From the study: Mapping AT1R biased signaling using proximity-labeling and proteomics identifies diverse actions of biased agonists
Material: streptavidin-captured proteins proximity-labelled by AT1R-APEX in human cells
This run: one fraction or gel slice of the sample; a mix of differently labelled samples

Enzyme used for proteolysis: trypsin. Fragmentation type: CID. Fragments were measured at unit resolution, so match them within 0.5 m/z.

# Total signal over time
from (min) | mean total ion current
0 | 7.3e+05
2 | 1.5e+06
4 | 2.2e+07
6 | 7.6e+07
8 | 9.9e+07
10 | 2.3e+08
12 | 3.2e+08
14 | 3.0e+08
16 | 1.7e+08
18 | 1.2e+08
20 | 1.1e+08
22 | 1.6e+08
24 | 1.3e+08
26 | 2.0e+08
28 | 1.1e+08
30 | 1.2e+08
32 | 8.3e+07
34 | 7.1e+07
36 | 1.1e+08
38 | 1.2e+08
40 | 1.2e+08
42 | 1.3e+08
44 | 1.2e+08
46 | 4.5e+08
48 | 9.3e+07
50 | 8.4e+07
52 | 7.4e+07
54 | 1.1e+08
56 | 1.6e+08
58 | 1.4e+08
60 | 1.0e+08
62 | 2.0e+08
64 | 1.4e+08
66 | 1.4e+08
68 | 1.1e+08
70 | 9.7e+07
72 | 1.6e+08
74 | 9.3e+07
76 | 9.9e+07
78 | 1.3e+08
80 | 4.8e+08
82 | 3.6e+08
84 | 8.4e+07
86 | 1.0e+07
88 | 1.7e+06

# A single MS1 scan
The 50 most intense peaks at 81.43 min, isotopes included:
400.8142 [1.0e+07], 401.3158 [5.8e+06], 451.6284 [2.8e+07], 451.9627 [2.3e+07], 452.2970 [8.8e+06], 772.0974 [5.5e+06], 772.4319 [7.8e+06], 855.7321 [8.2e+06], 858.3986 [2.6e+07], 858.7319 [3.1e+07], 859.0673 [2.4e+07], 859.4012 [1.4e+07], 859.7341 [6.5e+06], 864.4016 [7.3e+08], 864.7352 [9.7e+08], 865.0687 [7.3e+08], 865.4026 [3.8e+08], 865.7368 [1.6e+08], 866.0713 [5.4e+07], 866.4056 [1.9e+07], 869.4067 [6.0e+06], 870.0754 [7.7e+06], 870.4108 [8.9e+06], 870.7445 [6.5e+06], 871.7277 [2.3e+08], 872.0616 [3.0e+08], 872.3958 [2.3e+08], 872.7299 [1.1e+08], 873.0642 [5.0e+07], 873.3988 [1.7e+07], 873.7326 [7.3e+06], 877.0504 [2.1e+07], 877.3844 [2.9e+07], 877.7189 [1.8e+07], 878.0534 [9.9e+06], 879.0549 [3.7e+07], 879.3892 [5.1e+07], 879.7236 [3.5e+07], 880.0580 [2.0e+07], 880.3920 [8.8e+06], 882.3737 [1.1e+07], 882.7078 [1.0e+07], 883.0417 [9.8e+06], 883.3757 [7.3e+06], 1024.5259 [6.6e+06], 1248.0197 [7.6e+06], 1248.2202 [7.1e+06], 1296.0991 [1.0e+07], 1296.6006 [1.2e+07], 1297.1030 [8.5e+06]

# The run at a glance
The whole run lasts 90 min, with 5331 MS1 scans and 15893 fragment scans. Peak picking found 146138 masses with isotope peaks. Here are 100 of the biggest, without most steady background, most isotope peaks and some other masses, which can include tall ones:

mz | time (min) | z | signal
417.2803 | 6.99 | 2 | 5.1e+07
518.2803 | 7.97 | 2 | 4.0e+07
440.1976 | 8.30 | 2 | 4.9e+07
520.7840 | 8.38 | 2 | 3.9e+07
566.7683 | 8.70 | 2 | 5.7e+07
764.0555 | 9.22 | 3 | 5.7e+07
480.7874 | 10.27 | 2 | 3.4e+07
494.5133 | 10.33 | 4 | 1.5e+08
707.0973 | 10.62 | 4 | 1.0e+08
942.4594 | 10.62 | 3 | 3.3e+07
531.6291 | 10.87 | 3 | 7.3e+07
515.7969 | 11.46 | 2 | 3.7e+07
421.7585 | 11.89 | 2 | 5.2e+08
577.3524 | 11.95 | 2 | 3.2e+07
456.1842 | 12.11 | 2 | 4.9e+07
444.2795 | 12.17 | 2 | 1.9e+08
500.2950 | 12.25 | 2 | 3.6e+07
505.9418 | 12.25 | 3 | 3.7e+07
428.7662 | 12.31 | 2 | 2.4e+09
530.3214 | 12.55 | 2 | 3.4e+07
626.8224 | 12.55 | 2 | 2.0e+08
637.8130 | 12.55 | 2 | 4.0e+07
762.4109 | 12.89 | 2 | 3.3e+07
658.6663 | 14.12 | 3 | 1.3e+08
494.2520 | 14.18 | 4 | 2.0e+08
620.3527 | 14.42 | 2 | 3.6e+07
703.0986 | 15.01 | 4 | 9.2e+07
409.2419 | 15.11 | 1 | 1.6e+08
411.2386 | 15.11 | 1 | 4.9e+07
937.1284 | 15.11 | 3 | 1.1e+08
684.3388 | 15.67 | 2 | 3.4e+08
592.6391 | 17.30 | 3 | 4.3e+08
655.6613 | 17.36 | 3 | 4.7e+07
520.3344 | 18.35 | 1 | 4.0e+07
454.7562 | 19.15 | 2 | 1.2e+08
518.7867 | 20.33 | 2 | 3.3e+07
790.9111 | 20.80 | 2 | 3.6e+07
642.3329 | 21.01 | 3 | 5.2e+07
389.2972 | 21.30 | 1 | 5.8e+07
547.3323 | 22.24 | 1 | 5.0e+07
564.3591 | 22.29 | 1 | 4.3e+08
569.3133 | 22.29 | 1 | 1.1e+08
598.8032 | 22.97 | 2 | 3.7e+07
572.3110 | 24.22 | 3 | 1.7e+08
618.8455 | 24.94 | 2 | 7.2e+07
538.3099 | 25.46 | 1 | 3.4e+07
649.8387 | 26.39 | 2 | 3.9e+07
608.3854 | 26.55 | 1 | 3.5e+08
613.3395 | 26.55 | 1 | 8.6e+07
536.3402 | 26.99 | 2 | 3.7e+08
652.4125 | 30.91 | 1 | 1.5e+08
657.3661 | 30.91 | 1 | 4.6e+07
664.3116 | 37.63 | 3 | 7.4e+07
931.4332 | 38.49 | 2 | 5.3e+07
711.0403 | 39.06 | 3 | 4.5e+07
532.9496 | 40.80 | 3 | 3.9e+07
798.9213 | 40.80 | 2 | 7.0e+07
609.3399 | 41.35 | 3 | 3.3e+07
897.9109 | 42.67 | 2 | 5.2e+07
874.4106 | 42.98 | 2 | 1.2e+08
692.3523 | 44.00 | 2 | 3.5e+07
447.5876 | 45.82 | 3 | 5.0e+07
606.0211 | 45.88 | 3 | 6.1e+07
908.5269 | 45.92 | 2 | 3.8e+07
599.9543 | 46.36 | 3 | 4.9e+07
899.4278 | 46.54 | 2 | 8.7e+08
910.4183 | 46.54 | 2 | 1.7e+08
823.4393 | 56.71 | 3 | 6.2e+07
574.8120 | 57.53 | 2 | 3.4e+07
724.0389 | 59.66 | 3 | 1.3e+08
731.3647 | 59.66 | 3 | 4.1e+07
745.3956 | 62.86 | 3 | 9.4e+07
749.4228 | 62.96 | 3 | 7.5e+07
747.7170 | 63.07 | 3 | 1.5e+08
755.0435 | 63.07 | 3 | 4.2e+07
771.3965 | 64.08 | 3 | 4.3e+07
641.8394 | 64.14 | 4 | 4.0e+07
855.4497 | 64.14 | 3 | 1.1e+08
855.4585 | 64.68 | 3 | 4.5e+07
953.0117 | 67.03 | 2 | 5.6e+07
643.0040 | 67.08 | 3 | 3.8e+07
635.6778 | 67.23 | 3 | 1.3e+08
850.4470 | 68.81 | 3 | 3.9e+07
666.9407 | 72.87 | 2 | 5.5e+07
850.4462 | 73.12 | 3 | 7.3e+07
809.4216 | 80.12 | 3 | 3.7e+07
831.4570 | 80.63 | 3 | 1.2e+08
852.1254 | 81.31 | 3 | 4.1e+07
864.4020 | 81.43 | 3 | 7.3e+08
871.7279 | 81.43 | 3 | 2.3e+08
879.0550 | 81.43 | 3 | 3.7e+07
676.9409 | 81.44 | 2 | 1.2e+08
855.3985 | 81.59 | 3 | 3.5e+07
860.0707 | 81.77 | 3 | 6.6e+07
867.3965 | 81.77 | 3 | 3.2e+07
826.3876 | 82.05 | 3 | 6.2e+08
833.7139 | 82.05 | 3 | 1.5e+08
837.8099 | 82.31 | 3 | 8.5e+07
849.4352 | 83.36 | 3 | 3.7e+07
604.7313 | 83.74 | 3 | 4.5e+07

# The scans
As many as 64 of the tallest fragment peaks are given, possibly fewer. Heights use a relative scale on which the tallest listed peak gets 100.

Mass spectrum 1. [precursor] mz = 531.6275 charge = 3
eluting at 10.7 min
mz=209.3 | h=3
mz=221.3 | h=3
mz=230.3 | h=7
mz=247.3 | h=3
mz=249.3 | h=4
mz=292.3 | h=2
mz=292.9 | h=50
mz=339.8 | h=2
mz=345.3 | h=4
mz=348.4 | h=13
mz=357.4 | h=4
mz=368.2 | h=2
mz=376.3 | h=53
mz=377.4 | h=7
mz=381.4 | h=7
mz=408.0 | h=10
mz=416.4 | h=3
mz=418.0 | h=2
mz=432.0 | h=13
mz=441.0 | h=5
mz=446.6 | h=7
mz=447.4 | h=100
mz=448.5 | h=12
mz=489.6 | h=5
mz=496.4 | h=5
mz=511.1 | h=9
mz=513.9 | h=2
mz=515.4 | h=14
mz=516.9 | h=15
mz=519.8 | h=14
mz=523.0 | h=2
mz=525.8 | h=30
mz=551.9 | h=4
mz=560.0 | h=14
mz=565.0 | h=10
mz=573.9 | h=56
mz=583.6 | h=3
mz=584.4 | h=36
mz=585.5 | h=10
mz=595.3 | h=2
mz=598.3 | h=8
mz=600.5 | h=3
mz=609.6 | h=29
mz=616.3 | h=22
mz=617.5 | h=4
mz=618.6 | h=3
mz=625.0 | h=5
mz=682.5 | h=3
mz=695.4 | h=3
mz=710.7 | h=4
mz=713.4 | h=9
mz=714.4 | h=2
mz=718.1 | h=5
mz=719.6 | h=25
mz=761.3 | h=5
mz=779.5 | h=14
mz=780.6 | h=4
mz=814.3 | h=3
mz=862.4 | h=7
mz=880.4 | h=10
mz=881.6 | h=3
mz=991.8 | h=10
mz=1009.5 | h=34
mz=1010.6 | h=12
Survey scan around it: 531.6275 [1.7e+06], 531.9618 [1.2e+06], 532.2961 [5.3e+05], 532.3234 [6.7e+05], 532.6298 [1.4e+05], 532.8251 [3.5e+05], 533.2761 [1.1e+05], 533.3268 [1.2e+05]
Call: (tmt)-DAVTYTEHAK(tmt)
ID confidence: 99%
Other possibilities: -
From: Histone H4 (H4C1, P62805)
Marked peaks:
292.9 y3++
345.3 b1
376.3 y1
377.4 y1 iso1
408.0 y5++
416.4 b2
432.0 b6-H2O++
447.4 y2
448.5 y2 iso1
515.4 b3
525.8 precursor-H2O+++
565.0 b8-H2O++
573.9 b8++
584.4 y3
585.5 y3 iso1
598.3 b4-H2O
609.6 b9++
616.3 b4
617.5 b4 iso1
625.0 y9++
695.4 y4-H2O
713.4 y4
714.4 y4 iso1
779.5 b5
780.6 b5 iso1
880.4 b6
881.6 b6 iso1
1009.5 b7
1010.6 b7 iso1

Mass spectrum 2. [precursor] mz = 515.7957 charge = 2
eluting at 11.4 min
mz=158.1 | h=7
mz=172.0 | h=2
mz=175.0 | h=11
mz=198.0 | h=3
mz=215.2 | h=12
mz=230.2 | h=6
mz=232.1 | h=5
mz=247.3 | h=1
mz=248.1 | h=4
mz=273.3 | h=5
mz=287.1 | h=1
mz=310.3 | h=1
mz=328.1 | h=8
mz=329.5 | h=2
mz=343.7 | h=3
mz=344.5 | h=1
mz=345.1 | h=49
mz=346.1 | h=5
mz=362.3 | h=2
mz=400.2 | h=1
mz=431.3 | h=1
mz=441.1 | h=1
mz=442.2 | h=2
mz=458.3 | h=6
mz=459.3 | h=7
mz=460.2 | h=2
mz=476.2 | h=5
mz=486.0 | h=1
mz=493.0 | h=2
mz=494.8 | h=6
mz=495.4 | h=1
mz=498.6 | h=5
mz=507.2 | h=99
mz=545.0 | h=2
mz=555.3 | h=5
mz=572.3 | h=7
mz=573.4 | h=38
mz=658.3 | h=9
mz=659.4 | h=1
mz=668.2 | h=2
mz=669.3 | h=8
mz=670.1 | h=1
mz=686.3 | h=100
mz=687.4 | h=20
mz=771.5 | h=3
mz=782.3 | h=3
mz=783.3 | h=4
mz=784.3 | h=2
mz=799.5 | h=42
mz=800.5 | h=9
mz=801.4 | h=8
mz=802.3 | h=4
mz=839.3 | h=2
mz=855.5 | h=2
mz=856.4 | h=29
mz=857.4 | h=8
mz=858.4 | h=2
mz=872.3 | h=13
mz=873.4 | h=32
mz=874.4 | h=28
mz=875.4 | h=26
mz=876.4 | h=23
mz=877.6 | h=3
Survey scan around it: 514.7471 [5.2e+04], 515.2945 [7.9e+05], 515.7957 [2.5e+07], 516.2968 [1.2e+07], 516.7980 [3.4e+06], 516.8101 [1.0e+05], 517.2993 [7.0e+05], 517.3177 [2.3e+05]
Call: (tmt)-DNNLLGR
ID confidence: 99%
Other possibilities: -
From: Heat shock 70 kDa protein 1A (HSPA1A, P0DMV8) (or a close relative)
Marked peaks:
158.1 y1-NH3
175.0 y1
215.2 y2-NH3
232.1 y2
328.1 y3-NH3
343.7 y6++
345.1 y3 or b1
458.3 y4
459.3 b2
460.2 b2 iso1
507.2 precursor-H2O++
572.3 y5
573.4 b3
658.3 a4
686.3 y6
687.4 y6 iso1
771.5 a5
782.3 b5-NH3
799.5 b5
800.5 b5 iso1
856.4 b6
857.4 b6 iso1

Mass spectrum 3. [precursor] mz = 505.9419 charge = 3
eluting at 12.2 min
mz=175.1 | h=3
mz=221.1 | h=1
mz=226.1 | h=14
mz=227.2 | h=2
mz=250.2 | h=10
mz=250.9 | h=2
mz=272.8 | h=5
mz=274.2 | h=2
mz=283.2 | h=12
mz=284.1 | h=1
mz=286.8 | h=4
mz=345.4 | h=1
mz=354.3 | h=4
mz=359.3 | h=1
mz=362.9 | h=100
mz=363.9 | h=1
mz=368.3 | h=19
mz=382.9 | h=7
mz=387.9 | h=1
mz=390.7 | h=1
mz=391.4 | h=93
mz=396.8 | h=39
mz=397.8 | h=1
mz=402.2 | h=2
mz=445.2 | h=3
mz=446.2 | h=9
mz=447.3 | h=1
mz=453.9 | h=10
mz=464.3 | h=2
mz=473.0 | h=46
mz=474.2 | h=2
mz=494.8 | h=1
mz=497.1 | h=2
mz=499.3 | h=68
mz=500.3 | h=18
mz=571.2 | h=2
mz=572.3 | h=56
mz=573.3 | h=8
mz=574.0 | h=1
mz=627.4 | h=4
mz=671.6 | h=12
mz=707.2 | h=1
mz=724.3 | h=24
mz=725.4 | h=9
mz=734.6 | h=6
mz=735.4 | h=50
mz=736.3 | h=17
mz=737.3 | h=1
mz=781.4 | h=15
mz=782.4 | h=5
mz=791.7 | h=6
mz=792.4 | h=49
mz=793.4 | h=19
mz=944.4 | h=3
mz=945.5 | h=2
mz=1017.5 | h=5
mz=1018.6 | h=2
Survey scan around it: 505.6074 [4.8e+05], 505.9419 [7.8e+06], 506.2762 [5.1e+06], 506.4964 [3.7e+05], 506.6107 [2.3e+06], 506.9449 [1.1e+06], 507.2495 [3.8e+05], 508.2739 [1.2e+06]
Call: (tmt)-QDVYGPQPQVR
ID confidence: 99%
Other possibilities: -
From: Catenin delta-1 (CTNND1, O60716)
Marked peaks:
175.1 y1
250.2 y4++
286.8 b3++
362.9 y6++
368.3 b4++
391.4 y7++
396.8 b5++
473.0 y8++
499.3 y4
500.3 y4 iso1
572.3 b3
573.3 b3 iso1
627.4 y5
671.6 b10++
724.3 y6
725.4 y6 iso1
735.4 b4
736.3 b4 iso1
781.4 y7
782.4 y7 iso1
792.4 b5
793.4 b5 iso1
944.4 y8
945.5 y8 iso1
1017.5 b7
1018.6 b7 iso1

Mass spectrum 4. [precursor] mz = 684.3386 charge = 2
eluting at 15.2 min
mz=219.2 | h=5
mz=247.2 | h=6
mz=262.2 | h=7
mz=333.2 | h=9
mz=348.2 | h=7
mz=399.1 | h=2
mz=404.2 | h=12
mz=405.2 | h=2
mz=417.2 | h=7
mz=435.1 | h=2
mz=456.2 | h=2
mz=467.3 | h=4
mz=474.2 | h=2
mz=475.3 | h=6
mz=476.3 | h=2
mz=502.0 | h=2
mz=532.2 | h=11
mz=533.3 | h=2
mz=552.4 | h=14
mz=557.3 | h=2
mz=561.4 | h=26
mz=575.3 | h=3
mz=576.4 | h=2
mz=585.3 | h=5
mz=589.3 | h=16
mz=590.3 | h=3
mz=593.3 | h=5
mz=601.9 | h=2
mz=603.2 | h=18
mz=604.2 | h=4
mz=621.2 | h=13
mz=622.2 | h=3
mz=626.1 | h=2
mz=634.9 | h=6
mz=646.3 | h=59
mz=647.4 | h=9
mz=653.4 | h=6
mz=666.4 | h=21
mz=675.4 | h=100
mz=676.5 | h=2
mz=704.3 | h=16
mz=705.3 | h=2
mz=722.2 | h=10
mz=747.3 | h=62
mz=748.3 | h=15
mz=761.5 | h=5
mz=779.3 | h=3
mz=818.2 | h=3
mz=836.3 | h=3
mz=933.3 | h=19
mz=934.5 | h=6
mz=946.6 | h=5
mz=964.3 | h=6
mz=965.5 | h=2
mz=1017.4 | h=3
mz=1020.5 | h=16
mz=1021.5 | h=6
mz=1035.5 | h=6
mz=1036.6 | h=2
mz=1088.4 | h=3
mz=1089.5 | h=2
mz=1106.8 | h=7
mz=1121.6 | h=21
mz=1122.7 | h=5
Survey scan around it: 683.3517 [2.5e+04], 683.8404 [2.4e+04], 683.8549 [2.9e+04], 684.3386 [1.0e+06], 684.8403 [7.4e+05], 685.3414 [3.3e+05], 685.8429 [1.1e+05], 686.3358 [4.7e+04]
Call: VFTSWTGGGAAASR
ID confidence: 99%
Other possibilities: -
From: Protease 1 (P15636, Achromobacter lyticus), a common contaminant
Marked peaks:
219.2 a2
247.2 b2
262.2 y2
333.2 y3
348.2 b3
404.2 y4
405.2 y4 iso1
417.2 b4-H2O
435.1 b4
467.3 y10++
475.3 y5
476.3 y5 iso1
532.2 y6
533.3 y6 iso1
552.4 y12-H2O++
561.4 y12++
589.3 y7
590.3 y7 iso1
593.3 a5
603.2 b5-H2O
621.2 b5
622.2 b5 iso1
634.9 y13++
646.3 y8
647.4 y8 iso1
675.4 precursor-H2O++
704.3 b6-H2O
722.2 b6
747.3 y9
748.3 y9 iso1
761.5 b7-H2O
779.3 b7
836.3 b8
933.3 y10
934.5 y10 iso1
964.3 b10
965.5 b10 iso1
1017.4 b11-H2O
1020.5 y11
1021.5 y11 iso1
1035.5 b11
1036.6 b11 iso1
1088.4 b12-H2O
1089.5 b12-H2O iso1
1121.6 y12
1122.7 y12 iso1

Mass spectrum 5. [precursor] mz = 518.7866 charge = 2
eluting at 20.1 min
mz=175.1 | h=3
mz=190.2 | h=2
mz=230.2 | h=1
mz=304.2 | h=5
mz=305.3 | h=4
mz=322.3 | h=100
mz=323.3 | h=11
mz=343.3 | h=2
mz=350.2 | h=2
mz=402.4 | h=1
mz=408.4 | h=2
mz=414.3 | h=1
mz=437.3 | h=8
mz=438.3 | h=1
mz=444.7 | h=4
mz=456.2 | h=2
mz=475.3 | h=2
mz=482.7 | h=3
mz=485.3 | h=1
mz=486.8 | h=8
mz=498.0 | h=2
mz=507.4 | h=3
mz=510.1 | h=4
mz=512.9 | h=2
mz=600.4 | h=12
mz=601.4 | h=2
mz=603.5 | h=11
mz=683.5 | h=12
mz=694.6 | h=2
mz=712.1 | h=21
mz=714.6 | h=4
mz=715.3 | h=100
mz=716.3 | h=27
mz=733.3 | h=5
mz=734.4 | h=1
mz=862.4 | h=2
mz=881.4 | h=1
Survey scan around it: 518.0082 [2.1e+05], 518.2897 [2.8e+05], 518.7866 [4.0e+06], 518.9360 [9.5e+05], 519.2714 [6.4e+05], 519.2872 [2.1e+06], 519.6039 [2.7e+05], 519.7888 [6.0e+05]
Call: (tmt)-LAADDFR
ID confidence: 99%
Other possibilities: -
From: Keratin, type I cytoskeletal 10 (KRT10, P13645) (or a close relative), a common contaminant
Marked peaks:
175.1 y1
304.2 y2-H2O
322.3 y2
343.3 b1
414.3 b2
437.3 y3
438.3 y3 iso1
600.4 b4
601.4 b4 iso1
715.3 b5
716.3 b5 iso1

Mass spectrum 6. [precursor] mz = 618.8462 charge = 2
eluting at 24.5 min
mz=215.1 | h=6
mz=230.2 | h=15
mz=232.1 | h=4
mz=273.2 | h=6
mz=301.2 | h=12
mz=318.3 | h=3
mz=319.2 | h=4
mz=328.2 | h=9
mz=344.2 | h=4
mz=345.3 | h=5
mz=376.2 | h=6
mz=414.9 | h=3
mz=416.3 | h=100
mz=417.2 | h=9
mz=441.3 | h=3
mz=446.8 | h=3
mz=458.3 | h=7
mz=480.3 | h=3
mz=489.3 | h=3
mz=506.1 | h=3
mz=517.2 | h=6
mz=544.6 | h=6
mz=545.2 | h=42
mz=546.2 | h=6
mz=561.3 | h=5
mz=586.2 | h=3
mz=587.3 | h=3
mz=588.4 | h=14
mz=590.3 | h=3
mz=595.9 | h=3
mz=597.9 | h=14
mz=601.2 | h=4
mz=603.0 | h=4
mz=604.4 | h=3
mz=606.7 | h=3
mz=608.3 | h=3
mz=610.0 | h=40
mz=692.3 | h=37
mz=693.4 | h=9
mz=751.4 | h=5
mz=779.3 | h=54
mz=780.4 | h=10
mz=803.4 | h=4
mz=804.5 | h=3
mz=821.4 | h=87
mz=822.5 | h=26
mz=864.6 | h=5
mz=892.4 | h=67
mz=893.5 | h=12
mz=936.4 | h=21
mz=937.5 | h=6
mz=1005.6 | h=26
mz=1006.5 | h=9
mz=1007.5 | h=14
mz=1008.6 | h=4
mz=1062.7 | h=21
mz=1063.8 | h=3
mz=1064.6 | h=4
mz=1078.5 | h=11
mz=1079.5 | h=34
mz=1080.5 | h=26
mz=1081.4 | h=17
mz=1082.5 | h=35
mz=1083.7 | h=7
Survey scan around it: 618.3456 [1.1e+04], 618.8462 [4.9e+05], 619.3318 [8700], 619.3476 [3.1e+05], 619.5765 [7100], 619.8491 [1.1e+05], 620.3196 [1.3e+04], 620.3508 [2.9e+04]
Call: (tmt)-ADEAYLIGR
ID confidence: 99%
Other possibilities: -
From: Pyruvate carboxylase, mitochondrial (PC, P11498)
Marked peaks:
215.1 y2-NH3
230.2 y4++
232.1 y2
273.2 a1
301.2 b1
328.2 y3-NH3
345.3 y3
416.3 b2
417.2 b2 iso1
441.3 y4-NH3
458.3 y4
517.2 a3
545.2 b3
546.2 b3 iso1
604.4 y5-NH3
610.0 precursor-H2O++
692.3 y6
693.4 y6 iso1
751.4 a5
779.3 b5
780.4 b5 iso1
803.4 y7-H2O
804.5 y7-H2O iso1
821.4 y7
822.5 y7 iso1
892.4 b6
893.5 b6 iso1
936.4 y8
937.5 y8 iso1
1005.6 b7
1006.5 b7 iso1
1062.7 b8
1063.8 b8 iso1

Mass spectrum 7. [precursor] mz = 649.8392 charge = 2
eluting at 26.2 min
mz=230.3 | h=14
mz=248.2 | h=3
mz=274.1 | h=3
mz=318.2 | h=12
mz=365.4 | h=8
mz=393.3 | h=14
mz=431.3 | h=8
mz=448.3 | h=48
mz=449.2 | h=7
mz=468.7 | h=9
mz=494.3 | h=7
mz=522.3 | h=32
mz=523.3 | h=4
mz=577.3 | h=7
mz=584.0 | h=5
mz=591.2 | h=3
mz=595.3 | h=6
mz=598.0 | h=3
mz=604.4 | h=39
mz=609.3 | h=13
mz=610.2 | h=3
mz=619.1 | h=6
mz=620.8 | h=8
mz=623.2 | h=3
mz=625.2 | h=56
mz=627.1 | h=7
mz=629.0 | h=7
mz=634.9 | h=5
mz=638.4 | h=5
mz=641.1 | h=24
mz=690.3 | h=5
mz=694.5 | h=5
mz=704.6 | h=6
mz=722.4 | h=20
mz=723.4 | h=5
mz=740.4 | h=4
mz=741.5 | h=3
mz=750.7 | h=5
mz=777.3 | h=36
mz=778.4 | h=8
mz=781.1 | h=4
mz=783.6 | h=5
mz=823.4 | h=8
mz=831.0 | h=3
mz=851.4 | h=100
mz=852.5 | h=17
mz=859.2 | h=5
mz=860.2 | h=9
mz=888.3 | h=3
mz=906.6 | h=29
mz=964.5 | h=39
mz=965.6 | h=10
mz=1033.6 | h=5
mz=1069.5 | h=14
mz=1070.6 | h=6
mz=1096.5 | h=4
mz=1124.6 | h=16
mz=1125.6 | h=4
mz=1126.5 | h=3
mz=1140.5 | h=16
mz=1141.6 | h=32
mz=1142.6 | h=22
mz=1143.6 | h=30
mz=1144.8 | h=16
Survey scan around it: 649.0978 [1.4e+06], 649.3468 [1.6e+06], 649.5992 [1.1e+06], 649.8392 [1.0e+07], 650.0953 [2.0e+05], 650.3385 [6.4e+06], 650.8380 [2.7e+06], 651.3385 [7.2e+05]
Call: (tmt)-YESLELC(cam)R
ID confidence: 99%
Other possibilities: -
From: Clathrin heavy chain 1 (CLTC, Q00610)
Marked peaks:
318.2 y2-NH3
365.4 a1
393.3 b1
431.3 y3-NH3
448.3 y3
449.2 y3 iso1
494.3 a2
522.3 b2
523.3 b2 iso1
577.3 y4
591.2 b3-H2O
609.3 b3
610.2 b3 iso1
641.1 precursor-H2O++
690.3 y5
722.4 b4
723.4 b4 iso1
777.3 y6
778.4 y6 iso1
823.4 a5
851.4 b5
852.5 b5 iso1
906.6 y7
964.5 b6
965.6 b6 iso1
1096.5 a7
1124.6 b7
1125.6 b7 iso1

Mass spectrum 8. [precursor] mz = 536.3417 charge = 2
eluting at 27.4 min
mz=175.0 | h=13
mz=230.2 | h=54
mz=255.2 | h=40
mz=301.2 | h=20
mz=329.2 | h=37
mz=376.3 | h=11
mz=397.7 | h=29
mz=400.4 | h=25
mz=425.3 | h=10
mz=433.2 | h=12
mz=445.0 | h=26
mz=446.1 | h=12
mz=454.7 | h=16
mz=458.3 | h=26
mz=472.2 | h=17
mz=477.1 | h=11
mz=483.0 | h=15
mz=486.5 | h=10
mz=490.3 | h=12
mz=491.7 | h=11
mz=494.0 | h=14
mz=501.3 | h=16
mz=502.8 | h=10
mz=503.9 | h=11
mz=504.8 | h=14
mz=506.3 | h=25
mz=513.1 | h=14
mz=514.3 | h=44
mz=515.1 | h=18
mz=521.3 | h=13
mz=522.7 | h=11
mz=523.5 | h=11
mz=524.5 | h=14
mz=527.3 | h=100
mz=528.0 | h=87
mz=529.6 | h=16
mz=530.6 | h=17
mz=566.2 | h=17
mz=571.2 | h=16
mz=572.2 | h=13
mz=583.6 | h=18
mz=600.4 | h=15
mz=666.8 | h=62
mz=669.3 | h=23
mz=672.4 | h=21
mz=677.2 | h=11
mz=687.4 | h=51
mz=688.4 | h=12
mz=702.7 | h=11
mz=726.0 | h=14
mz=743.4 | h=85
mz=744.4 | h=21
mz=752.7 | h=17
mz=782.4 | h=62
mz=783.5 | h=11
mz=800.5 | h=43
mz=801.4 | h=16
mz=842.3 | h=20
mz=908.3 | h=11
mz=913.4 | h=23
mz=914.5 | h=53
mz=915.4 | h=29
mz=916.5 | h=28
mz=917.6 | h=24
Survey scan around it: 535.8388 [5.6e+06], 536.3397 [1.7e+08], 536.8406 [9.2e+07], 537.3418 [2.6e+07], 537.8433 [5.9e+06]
Call: (tmt)-VATVSLPR
ID confidence: 99%
Other possibilities: -
From: Trypsin (P00761, Sus scrofa), a common contaminant
Marked peaks:
175.0 y1
301.2 a1
329.2 b1
472.2 y4
501.3 b3
527.3 precursor-H2O++
571.2 y5
600.4 b4
669.3 b5-H2O
672.4 y6
687.4 b5
688.4 b5 iso1
743.4 y7
744.4 y7 iso1
800.5 b6
801.4 b6 iso1

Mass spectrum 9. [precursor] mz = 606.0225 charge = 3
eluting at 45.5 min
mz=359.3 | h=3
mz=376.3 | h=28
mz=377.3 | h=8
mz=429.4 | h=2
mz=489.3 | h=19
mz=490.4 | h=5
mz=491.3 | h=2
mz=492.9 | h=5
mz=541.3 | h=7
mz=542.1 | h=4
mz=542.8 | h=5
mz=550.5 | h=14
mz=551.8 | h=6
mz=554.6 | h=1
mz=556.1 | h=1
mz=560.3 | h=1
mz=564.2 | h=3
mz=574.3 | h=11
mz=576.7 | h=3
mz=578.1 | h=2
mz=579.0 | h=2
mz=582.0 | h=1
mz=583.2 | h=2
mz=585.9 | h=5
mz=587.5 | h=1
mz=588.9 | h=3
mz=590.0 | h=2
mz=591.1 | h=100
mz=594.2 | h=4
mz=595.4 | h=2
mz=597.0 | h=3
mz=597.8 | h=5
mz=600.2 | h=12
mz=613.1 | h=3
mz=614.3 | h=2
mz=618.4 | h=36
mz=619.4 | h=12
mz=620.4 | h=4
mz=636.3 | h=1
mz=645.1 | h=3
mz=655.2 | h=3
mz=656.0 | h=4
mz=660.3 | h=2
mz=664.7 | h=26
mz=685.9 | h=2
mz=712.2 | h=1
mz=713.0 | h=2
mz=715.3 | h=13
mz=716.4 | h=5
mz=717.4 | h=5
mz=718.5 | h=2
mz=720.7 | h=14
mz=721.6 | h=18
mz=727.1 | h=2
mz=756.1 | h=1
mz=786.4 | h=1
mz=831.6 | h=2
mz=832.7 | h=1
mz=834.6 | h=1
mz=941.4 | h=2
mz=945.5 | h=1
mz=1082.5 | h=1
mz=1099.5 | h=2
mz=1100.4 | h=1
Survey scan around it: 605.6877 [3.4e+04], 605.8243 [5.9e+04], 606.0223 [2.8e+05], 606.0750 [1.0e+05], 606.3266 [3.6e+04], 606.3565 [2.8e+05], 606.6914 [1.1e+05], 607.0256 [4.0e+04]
Call: (tmt)-GSVLEPEGTVEIK(tmt)
ID confidence: 99%
Other possibilities: -
From: Acetyl-CoA carboxylase 1 (ACACA, Q13085)
Marked peaks:
376.3 y1
377.3 y1 iso1
489.3 y2
490.4 y2 iso1
541.3 b9-H2O++
550.5 b9++
591.1 b10-H2O++
618.4 y3
619.4 y3 iso1
664.7 b11++
715.3 b5
716.4 b5 iso1
720.7 b12++

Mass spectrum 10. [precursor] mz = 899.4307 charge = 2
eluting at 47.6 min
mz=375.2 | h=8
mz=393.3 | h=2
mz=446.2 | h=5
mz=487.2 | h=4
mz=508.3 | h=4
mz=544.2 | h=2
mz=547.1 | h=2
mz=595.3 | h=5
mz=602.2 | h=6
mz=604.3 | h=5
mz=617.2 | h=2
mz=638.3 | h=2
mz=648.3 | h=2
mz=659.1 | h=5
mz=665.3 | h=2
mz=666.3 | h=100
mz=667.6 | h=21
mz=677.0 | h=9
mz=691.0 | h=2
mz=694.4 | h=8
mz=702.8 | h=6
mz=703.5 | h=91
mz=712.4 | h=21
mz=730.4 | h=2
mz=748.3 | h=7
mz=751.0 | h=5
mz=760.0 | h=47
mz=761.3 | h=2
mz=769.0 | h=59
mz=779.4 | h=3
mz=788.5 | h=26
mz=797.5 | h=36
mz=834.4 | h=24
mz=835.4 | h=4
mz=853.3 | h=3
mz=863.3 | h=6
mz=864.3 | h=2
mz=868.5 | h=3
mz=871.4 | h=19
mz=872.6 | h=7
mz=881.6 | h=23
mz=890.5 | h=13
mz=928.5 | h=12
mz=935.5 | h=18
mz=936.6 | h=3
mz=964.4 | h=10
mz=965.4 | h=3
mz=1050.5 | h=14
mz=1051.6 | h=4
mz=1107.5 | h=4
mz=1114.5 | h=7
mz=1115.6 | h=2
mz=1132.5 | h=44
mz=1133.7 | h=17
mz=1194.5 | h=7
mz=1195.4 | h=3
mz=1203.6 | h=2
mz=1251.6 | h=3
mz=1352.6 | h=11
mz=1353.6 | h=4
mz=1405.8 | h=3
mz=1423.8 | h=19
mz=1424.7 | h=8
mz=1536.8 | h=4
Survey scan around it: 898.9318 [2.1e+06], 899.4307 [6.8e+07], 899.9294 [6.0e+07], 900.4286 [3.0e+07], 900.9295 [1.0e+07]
Call: (tmt)-YDSAPATDGSGTALGW
ID confidence: 99%
Other possibilities: -
From: Streptavidin (P22629, Streptomyces avidinii), a common contaminant
Marked peaks:
375.2 y3
393.3 b1
446.2 y4
508.3 b2
547.1 y5
595.3 b3
604.3 y6
638.3 a4
648.3 b4-H2O
666.3 b4
730.4 y8-H2O
748.3 y8
834.4 b6
835.4 b6 iso1
863.3 y9
864.3 y9 iso1
890.5 precursor-H2O++
935.5 b7
936.6 b7 iso1
964.4 y10
965.4 y10 iso1
1050.5 b8
1051.6 b8 iso1
1107.5 b9
1114.5 y12-H2O
1115.6 y12-H2O iso1
1132.5 y12
1133.7 y12 iso1
1194.5 b10
1195.4 b10 iso1
1203.6 y13
1251.6 b11
1352.6 b12
1353.6 b12 iso1
1423.8 b13
1424.7 b13 iso1
1536.8 b14

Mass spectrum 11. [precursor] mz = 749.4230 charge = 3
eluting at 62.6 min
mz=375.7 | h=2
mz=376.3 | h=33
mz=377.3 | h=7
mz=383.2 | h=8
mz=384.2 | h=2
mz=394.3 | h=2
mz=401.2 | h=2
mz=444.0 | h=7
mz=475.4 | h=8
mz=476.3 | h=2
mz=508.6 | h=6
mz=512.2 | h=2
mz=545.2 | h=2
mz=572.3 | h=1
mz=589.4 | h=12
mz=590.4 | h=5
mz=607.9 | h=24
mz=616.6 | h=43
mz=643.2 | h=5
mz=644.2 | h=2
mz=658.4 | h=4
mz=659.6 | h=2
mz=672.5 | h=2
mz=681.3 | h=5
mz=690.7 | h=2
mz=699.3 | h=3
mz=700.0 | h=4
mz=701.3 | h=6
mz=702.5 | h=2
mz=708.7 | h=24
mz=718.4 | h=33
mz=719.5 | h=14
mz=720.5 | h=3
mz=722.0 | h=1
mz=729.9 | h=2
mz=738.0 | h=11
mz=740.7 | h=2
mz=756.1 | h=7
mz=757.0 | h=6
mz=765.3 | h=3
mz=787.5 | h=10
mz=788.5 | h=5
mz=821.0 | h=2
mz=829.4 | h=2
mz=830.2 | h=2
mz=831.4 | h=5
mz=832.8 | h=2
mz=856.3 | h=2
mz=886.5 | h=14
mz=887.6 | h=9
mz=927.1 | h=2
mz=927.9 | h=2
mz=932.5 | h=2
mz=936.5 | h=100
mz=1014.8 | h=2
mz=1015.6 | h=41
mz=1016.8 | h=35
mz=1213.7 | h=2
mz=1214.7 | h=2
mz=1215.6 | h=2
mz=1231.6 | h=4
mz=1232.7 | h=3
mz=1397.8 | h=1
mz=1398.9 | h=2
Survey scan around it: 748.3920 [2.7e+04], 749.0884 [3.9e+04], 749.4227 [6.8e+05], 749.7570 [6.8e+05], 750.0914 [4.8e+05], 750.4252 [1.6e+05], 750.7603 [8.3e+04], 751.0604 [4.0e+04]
Call: (tmt)-TITLEVEPSDTIENVK(tmt)
ID confidence: 99%
Other possibilities: -
From: Ubiquitin-ribosomal protein eS31 fusion protein (RPS27A, P62979) (or a close relative)
Marked peaks:
376.3 y1
377.3 y1 iso1
475.4 y2
476.3 y2 iso1
589.4 y3
590.4 y3 iso1
616.6 y9++
658.4 b4
659.6 b4 iso1
699.3 b11-H2O++
701.3 y4-NH3
702.5 y4-NH3 iso1
708.7 b11++
718.4 y4
719.5 y4 iso1
756.1 b12-H2O++
787.5 b5
788.5 b5 iso1
831.4 y5
886.5 b6 or b14++
927.1 b15-H2O++
1015.6 b7
1214.7 y9-NH3
1215.6 y9-NH3 iso1
1231.6 y9
1232.7 y9 iso1

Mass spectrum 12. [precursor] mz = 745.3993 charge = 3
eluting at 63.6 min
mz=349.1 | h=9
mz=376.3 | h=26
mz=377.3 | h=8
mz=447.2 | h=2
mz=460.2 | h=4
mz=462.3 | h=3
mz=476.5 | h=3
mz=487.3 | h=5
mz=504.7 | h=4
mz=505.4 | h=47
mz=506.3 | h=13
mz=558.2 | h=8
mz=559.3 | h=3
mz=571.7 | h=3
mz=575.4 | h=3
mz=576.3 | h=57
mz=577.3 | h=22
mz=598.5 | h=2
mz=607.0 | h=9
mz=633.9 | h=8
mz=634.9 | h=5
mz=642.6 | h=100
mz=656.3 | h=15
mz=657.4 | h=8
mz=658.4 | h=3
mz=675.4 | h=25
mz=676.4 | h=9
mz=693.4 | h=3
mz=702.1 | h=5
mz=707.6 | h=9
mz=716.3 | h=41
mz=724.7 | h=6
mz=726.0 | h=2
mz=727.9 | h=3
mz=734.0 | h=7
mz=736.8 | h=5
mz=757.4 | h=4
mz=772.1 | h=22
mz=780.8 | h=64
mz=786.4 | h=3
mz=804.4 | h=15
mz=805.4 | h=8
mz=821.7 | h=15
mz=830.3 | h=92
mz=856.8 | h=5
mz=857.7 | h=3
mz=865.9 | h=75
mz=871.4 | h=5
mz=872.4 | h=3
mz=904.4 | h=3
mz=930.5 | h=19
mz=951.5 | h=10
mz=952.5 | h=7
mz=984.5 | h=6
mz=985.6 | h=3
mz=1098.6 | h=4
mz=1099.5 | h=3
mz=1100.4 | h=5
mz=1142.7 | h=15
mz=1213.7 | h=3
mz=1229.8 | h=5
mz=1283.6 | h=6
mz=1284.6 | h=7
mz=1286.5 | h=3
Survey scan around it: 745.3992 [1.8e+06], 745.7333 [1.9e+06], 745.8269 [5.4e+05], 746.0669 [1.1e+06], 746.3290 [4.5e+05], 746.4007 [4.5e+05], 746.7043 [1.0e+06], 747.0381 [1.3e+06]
Call: (tmt)-DDPVTNLNNAFEVAEK(tmt)
ID confidence: 99%
Other possibilities: -
From: Alpha-actinin-4 (ACTN4, O43707)
Marked peaks:
376.3 y1
377.3 y1 iso1
460.2 b2
487.3 y2-H2O
505.4 y2
506.3 y2 iso1
558.2 y3-H2O
576.3 y3
577.3 y3 iso1
607.0 b9++
642.6 b10++
656.3 b4
675.4 y4
676.4 y4 iso1
716.3 b11++
757.4 b5
780.8 b12++
786.4 y5-H2O
804.4 y5
805.4 y5 iso1
830.3 b13++
865.9 b14++
871.4 b6
872.4 b6 iso1
951.5 y6
952.5 y6 iso1
984.5 b7
985.6 b7 iso1
1098.6 b8
1099.5 b8 iso1
1283.6 b10

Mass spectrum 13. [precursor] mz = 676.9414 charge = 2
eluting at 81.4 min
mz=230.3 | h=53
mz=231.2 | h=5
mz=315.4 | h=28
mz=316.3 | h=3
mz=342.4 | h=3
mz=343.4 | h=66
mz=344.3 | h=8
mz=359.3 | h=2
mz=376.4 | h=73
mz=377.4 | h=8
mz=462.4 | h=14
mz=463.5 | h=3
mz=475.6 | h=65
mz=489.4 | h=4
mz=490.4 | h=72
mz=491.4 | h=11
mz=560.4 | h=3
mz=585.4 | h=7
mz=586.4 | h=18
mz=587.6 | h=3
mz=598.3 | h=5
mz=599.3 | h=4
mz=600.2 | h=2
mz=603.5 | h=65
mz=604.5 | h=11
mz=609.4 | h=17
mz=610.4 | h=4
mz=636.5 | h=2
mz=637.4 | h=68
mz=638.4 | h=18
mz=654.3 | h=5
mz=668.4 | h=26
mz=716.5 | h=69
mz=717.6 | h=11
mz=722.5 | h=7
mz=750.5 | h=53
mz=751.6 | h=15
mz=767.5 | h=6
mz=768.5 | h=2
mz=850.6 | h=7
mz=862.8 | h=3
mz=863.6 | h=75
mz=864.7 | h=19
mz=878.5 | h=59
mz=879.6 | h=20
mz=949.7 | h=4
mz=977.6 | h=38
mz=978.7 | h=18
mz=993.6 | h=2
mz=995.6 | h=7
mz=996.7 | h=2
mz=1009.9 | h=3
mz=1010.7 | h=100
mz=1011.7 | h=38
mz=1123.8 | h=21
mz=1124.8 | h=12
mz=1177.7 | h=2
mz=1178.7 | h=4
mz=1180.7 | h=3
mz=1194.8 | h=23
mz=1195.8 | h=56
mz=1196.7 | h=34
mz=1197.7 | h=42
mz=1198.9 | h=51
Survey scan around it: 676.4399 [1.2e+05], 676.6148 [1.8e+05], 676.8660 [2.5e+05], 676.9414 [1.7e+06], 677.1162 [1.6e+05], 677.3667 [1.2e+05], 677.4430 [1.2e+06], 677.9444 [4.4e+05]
Call: (tmt)-LFFLQVK(tmt)
ID confidence: 98%
Other possibilities: -
From: Ezrin (EZR, P15311) (or a close relative)
Marked peaks:
315.4 a1
343.4 b1
359.3 y1-NH3
376.4 y1
377.4 y1 iso1
462.4 a2
475.6 y2
490.4 b2
491.4 b2 iso1
585.4 y3-H2O
586.4 y3-NH3
587.6 y3-NH3 iso1
603.5 y3
604.5 y3 iso1
609.4 a3
637.4 b3
638.4 b3 iso1
716.5 y4
717.6 y4 iso1
722.5 a4
750.5 b4
751.6 b4 iso1
850.6 a5
863.6 y5
864.7 y5 iso1
878.5 b5
879.6 b5 iso1
949.7 a6
977.6 b6
978.7 b6 iso1
993.6 y6-NH3
1010.7 y6
1011.7 y6 iso1

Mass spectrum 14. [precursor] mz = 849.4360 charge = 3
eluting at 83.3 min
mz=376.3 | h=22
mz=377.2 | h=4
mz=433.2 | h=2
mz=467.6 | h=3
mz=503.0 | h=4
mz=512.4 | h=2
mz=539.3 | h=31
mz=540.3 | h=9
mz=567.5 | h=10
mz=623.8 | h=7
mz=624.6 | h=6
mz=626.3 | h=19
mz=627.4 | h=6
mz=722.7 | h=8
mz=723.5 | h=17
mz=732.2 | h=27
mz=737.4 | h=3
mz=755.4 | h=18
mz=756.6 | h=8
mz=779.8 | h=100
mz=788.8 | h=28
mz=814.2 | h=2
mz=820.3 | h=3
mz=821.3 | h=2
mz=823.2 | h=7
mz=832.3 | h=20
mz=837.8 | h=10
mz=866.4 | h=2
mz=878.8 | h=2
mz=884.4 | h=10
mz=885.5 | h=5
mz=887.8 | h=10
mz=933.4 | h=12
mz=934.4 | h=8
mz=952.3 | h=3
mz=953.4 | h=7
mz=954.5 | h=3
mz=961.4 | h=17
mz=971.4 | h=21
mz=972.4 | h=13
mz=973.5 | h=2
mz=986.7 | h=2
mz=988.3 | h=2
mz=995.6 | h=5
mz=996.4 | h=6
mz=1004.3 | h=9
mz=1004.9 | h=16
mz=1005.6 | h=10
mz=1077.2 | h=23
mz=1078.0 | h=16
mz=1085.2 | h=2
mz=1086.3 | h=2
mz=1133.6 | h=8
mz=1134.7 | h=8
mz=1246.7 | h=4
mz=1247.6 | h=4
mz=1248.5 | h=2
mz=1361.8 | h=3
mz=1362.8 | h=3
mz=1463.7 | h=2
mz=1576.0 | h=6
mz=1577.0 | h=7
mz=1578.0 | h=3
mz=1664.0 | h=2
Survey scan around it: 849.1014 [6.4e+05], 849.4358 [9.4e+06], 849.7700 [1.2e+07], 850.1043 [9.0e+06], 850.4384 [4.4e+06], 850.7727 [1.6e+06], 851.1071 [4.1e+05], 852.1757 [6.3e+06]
Call: (tmt)-AAFDDAIAELDTLSEESYK(tmt)
ID confidence: 99%
Other possibilities: -
From: 14-3-3 protein epsilon (YWHAE, P62258)
Marked peaks:
376.3 y1
377.2 y1 iso1
539.3 y2
540.3 y2 iso1
567.5 b9++
623.8 b10++
626.3 y3
627.4 y3 iso1
732.2 b12++
737.4 y4-H2O
755.4 y4
756.6 y4 iso1
779.8 b13-H2O++
788.8 b13++
820.3 b6
821.3 b6 iso1
832.3 b14++
884.4 y5
885.5 y5 iso1
887.8 b15-H2O++ or b15-NH3++
933.4 b7
934.4 b7 iso1
953.4 y6-H2O
961.4 b16++
971.4 y6
972.4 y6 iso1
995.6 b17-H2O++
1004.9 b17++
1005.6 y16-H2O++
1077.2 b18-H2O++
1133.6 b9
1246.7 b10
1361.8 b11
1362.8 b11 iso1
1576.0 b13
1577.0 b13 iso1

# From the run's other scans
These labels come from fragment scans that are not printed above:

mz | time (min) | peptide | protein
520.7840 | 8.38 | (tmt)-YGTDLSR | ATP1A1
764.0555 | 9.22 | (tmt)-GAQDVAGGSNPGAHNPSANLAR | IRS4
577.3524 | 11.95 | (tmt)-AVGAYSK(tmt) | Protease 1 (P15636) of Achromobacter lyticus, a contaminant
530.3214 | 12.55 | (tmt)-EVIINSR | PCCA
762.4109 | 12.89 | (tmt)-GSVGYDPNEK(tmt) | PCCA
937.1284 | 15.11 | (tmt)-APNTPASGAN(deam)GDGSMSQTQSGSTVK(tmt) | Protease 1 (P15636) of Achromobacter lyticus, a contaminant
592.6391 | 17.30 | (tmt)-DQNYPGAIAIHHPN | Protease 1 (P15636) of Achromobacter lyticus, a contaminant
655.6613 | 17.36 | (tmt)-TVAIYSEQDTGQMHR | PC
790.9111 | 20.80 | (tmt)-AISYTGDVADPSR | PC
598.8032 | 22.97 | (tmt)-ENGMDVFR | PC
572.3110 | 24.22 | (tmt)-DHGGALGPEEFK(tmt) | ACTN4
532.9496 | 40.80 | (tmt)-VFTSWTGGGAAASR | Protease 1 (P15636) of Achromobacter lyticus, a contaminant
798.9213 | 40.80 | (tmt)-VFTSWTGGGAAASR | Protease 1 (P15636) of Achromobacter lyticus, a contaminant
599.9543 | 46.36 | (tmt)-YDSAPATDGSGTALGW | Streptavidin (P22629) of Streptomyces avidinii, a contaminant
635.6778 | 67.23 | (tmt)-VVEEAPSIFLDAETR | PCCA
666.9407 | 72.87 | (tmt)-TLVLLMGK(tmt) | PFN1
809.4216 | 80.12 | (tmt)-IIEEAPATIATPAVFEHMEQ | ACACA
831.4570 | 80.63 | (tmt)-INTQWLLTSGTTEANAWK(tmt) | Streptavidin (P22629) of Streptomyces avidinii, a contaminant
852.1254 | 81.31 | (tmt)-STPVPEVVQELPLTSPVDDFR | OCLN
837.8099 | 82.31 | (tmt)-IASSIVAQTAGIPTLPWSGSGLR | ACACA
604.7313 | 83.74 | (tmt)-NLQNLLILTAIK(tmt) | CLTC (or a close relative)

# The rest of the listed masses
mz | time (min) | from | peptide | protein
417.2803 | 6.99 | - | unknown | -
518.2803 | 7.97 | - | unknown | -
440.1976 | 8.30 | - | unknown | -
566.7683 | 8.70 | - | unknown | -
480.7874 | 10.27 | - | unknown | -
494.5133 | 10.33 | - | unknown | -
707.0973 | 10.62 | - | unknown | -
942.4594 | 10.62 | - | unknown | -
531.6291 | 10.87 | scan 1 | (tmt)-DAVTYTEHAK(tmt) | H4C1
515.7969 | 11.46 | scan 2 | (tmt)-DNNLLGR | HSPA1A (or a close relative)
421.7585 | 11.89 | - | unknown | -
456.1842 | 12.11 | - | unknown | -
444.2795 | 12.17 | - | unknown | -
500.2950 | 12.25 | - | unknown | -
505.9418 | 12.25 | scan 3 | (tmt)-QDVYGPQPQVR | CTNND1
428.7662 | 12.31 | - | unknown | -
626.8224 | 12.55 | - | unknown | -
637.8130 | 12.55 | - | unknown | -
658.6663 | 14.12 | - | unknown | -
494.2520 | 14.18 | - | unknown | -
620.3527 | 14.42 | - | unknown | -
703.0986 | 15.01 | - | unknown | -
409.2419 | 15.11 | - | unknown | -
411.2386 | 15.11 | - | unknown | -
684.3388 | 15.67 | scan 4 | VFTSWTGGGAAASR | Protease 1 (P15636) of Achromobacter lyticus, a contaminant
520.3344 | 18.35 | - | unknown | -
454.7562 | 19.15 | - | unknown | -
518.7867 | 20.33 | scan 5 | (tmt)-LAADDFR | KRT10 (or a close relative), a contaminant
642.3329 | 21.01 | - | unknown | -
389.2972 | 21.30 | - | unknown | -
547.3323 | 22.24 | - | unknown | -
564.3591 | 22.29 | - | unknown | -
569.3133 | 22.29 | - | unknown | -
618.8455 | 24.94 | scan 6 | (tmt)-ADEAYLIGR | PC
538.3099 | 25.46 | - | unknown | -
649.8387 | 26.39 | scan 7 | (tmt)-YESLELC(cam)R | CLTC
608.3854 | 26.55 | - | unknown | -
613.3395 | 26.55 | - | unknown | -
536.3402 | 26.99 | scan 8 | (tmt)-VATVSLPR | Trypsin (P00761) of Sus scrofa, a contaminant
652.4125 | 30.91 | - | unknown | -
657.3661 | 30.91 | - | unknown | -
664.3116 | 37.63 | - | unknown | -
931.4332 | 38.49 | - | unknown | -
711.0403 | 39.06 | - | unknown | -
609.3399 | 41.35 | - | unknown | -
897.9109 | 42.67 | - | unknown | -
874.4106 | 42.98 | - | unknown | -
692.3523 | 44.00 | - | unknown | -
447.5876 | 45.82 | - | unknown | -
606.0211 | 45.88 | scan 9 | (tmt)-GSVLEPEGTVEIK(tmt) | ACACA
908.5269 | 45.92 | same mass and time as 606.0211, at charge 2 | (tmt)-GSVLEPEGTVEIK(tmt) | ACACA
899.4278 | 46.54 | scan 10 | (tmt)-YDSAPATDGSGTALGW | Streptavidin (P22629) of Streptomyces avidinii, a contaminant
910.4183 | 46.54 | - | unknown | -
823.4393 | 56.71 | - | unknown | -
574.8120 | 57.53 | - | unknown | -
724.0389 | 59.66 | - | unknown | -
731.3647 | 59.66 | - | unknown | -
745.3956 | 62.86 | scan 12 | (tmt)-DDPVTNLNNAFEVAEK(tmt) | ACTN4
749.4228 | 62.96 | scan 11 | (tmt)-TITLEVEPSDTIENVK(tmt) | RPS27A (or a close relative)
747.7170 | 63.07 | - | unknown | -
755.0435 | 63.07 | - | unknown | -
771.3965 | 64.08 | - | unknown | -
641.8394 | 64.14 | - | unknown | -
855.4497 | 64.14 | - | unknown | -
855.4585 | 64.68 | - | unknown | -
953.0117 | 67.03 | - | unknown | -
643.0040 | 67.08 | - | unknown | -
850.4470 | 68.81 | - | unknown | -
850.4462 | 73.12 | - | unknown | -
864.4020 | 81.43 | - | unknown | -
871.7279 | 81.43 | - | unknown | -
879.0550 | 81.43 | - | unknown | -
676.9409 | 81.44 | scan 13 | (tmt)-LFFLQVK(tmt) | EZR (or a close relative)
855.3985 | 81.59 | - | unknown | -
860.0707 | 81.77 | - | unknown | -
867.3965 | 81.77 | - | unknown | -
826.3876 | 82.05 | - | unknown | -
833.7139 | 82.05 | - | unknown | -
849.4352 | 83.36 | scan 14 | (tmt)-AAFDDAIAELDTLSEESYK(tmt) | YWHAE

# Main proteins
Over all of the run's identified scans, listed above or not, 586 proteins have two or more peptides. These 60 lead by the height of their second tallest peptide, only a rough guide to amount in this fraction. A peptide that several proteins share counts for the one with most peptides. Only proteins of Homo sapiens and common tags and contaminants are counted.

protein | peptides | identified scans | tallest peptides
Protease 1 (P15636, Achromobacter lyticus), a common contaminant | 22 | 61 | 4.3e+08 3.4e+08 1.1e+08
Streptavidin (P22629, Streptomyces avidinii), a common contaminant | 24 | 37 | 8.7e+08 1.2e+08 1.6e+07
Alpha-actinin-4 (ACTN4, O43707) | 39 | 84 | 1.7e+08 9.4e+07 2.4e+07
Pyruvate carboxylase, mitochondrial (PC, P11498) | 53 | 96 | 7.2e+07 6.3e+07 4.7e+07
Acetyl-CoA carboxylase 1 (ACACA, Q13085) | 57 | 84 | 8.5e+07 6.1e+07 3.7e+07
Clathrin heavy chain 1 (CLTC, Q00610) | 34 | 45 | 4.5e+07 3.9e+07 1.1e+07
Propionyl-CoA carboxylase alpha chain, mitochondrial (PCCA, P05165) | 48 | 89 | 1.3e+08 3.4e+07 3.3e+07
Insulin receptor substrate 4 (IRS4, O14654) | 23 | 37 | 5.7e+07 2.8e+07 1.6e+07
Ezrin (EZR, P15311) | 17 | 26 | 1.2e+08 2.0e+07 1.1e+07
LIM and SH3 domain protein 1 (LASP1, Q14847) | 8 | 16 | 2.4e+07 1.8e+07 1.8e+06
Junction plakoglobin (JUP, P14923) | 23 | 32 | 2.1e+07 1.7e+07 2.0e+06
Keratin, type II cytoskeletal 1 (KRT1, P04264), a common contaminant | 31 | 47 | 2.3e+07 1.6e+07 1.1e+07
Trypsin (P00761, Sus scrofa), a common contaminant | 13 | 37 | 3.7e+08 1.6e+07 1.2e+07
Catenin delta-1 (CTNND1, O60716) | 21 | 29 | 3.7e+07 1.4e+07 1.4e+07
Profilin-1 (PFN1, P07737) | 3 | 20 | 5.5e+07 1.4e+07 9.2e+05
Keratin, type I cytoskeletal 10 (KRT10, P13645), a common contaminant | 15 | 21 | 3.3e+07 1.3e+07 2.7e+06
Sodium/potassium-transporting ATPase subunit alpha-1 (ATP1A1, P05023) | 16 | 29 | 3.9e+07 1.2e+07 2.4e+06
Ras GTPase-activating-like protein IQGAP1 (IQGAP1, P46940) | 19 | 25 | 1.7e+07 1.2e+07 4.3e+06
Heat shock 70 kDa protein 1A (HSPA1A, P0DMV8) | 10 | 16 | 3.7e+07 1.2e+07 7.8e+06
Tubulin alpha-1B chain (TUBA1B, P68363) (or a close relative) | 12 | 15 | 3.6e+07 1.2e+07 5.1e+06
Filamin-A (FLNA, P21333) | 41 | 52 | 1.5e+07 1.1e+07 7.0e+06
Transforming protein RhoA (RHOA, P61586) | 9 | 14 | 1.5e+07 1.1e+07 2.3e+06
Occludin (OCLN, Q16625) | 6 | 12 | 4.1e+07 1.1e+07 6.6e+05
Actin, cytoplasmic 2 (ACTG1, P63261) | 19 | 33 | 2.6e+07 9.5e+06 5.2e+06
Band 4.1-like protein 2 (EPB41L2, O43491) | 17 | 24 | 1.5e+07 9.1e+06 8.5e+06
Creatine kinase B-type (CKB, P12277) | 7 | 8 | 1.2e+07 8.9e+06 8.1e+05
Biotin--protein ligase (HLCS, P50747) | 8 | 13 | 1.5e+07 8.7e+06 3.9e+06
Band 4.1-like protein 3 (EPB41L3, Q9Y2J2) | 11 | 17 | 1.4e+07 8.5e+06 3.7e+06
Vimentin (VIM, P08670) | 5 | 5 | 2.1e+07 8.1e+06 4.6e+06
Drebrin (DBN1, Q16643) | 7 | 12 | 1.3e+07 7.7e+06 1.6e+06
Peptidyl-prolyl cis-trans isomerase FKBP4 (FKBP4, Q02790) | 6 | 8 | 1.5e+07 6.7e+06 4.0e+06
Guanine nucleotide-binding protein G(s) subunit alpha isoforms short (GNAS, P63092) | 8 | 8 | 7.0e+06 6.6e+06 2.3e+06
Type-1 angiotensin II receptor (AGTR1, P30556) | 6 | 9 | 3.1e+07 6.3e+06 4.4e+06
Hepatocyte growth factor-regulated tyrosine kinase substrate (HGS, O14964) | 11 | 14 | 1.1e+07 6.0e+06 4.7e+06
L-lactate dehydrogenase B chain (LDHB, P07195) | 3 | 3 | 1.1e+07 5.5e+06 2.0e+05
Heat shock protein HSP 90-alpha (HSP90AA1, P07900) | 12 | 17 | 3.4e+07 5.3e+06 3.4e+06
Disks large homolog 1 (DLG1, Q12959) | 4 | 7 | 2.5e+07 5.3e+06 3.1e+06
Src substrate cortactin (CTTN, Q14247) | 14 | 18 | 1.2e+07 5.2e+06 3.6e+06
Alpha-actinin-1 (ACTN1, P12814) | 11 | 14 | 1.3e+07 5.2e+06 2.6e+06
Glutathione S-transferase omega-1 (GSTO1, P78417) | 4 | 5 | 7.8e+06 5.2e+06 2.3e+06
Plasma membrane calcium-transporting ATPase 1 (ATP2B1, P20020) | 8 | 11 | 6.7e+06 5.1e+06 2.0e+06
Afadin (AFDN, P55196) | 16 | 18 | 1.2e+07 4.6e+06 4.4e+06
Keratin, type II cytoskeletal 2 epidermal (KRT2, P35908), a common contaminant | 15 | 24 | 6.2e+06 4.5e+06 3.7e+06
High affinity cationic amino acid transporter 1 (SLC7A1, P30825) | 2 | 6 | 9.8e+06 4.4e+06
Cytoplasmic FMR1-interacting protein 2 (CYFIP2, Q96F07) | 3 | 5 | 4.4e+06 4.4e+06 6.9e+05
Ephrin-B1 (EFNB1, P98172) | 3 | 4 | 4.9e+06 4.4e+06 6.6e+05
Pyruvate kinase PKM (PKM, P14618) | 5 | 8 | 5.0e+06 4.2e+06 7.1e+05
Spectrin alpha chain, non-erythrocytic 1 (SPTAN1, Q13813) | 26 | 32 | 9.8e+06 3.8e+06 2.1e+06
Heat shock protein HSP 90-beta (HSP90AB1, P08238) | 6 | 8 | 5.1e+06 3.7e+06 2.2e+06
ATP-binding cassette sub-family C member 4 (ABCC4, O15439) | 6 | 7 | 5.5e+06 3.6e+06 2.9e+06
Keratin, type I cytoskeletal 14 (KRT14, P02533), a common contaminant | 13 | 15 | 5.6e+06 3.5e+06 2.0e+06
Neutral amino acid transporter B(0) (SLC1A5, Q15758) | 8 | 11 | 2.1e+07 3.5e+06 3.4e+06
Synaptosomal-associated protein 29 (SNAP29, O95721) | 3 | 4 | 8.8e+06 3.5e+06 3.7e+05
Keratin, type I cytoskeletal 19 (KRT19, P08727) | 4 | 5 | 6.6e+06 3.4e+06 6.1e+05
F-actin-capping protein subunit beta (CAPZB, P47756) | 4 | 4 | 3.6e+06 3.4e+06 9.3e+05
Filamin-B (FLNB, O75369) | 20 | 26 | 6.1e+06 3.3e+06 2.9e+06
Lipolysis-stimulated lipoprotein receptor (LSR, Q86X29) | 10 | 13 | 1.4e+07 3.3e+06 3.0e+06
Keratin, type I cytoskeletal 9 (KRT9, P35527), a common contaminant | 9 | 11 | 5.8e+06 3.3e+06 2.3e+06
Drebrin-like protein (DBNL, Q9UJU6) | 4 | 8 | 7.5e+06 3.2e+06 2.5e+06
Neuroblast differentiation-associated protein AHNAK (AHNAK, Q09666) | 30 | 37 | 3.1e+06 3.1e+06 2.7e+06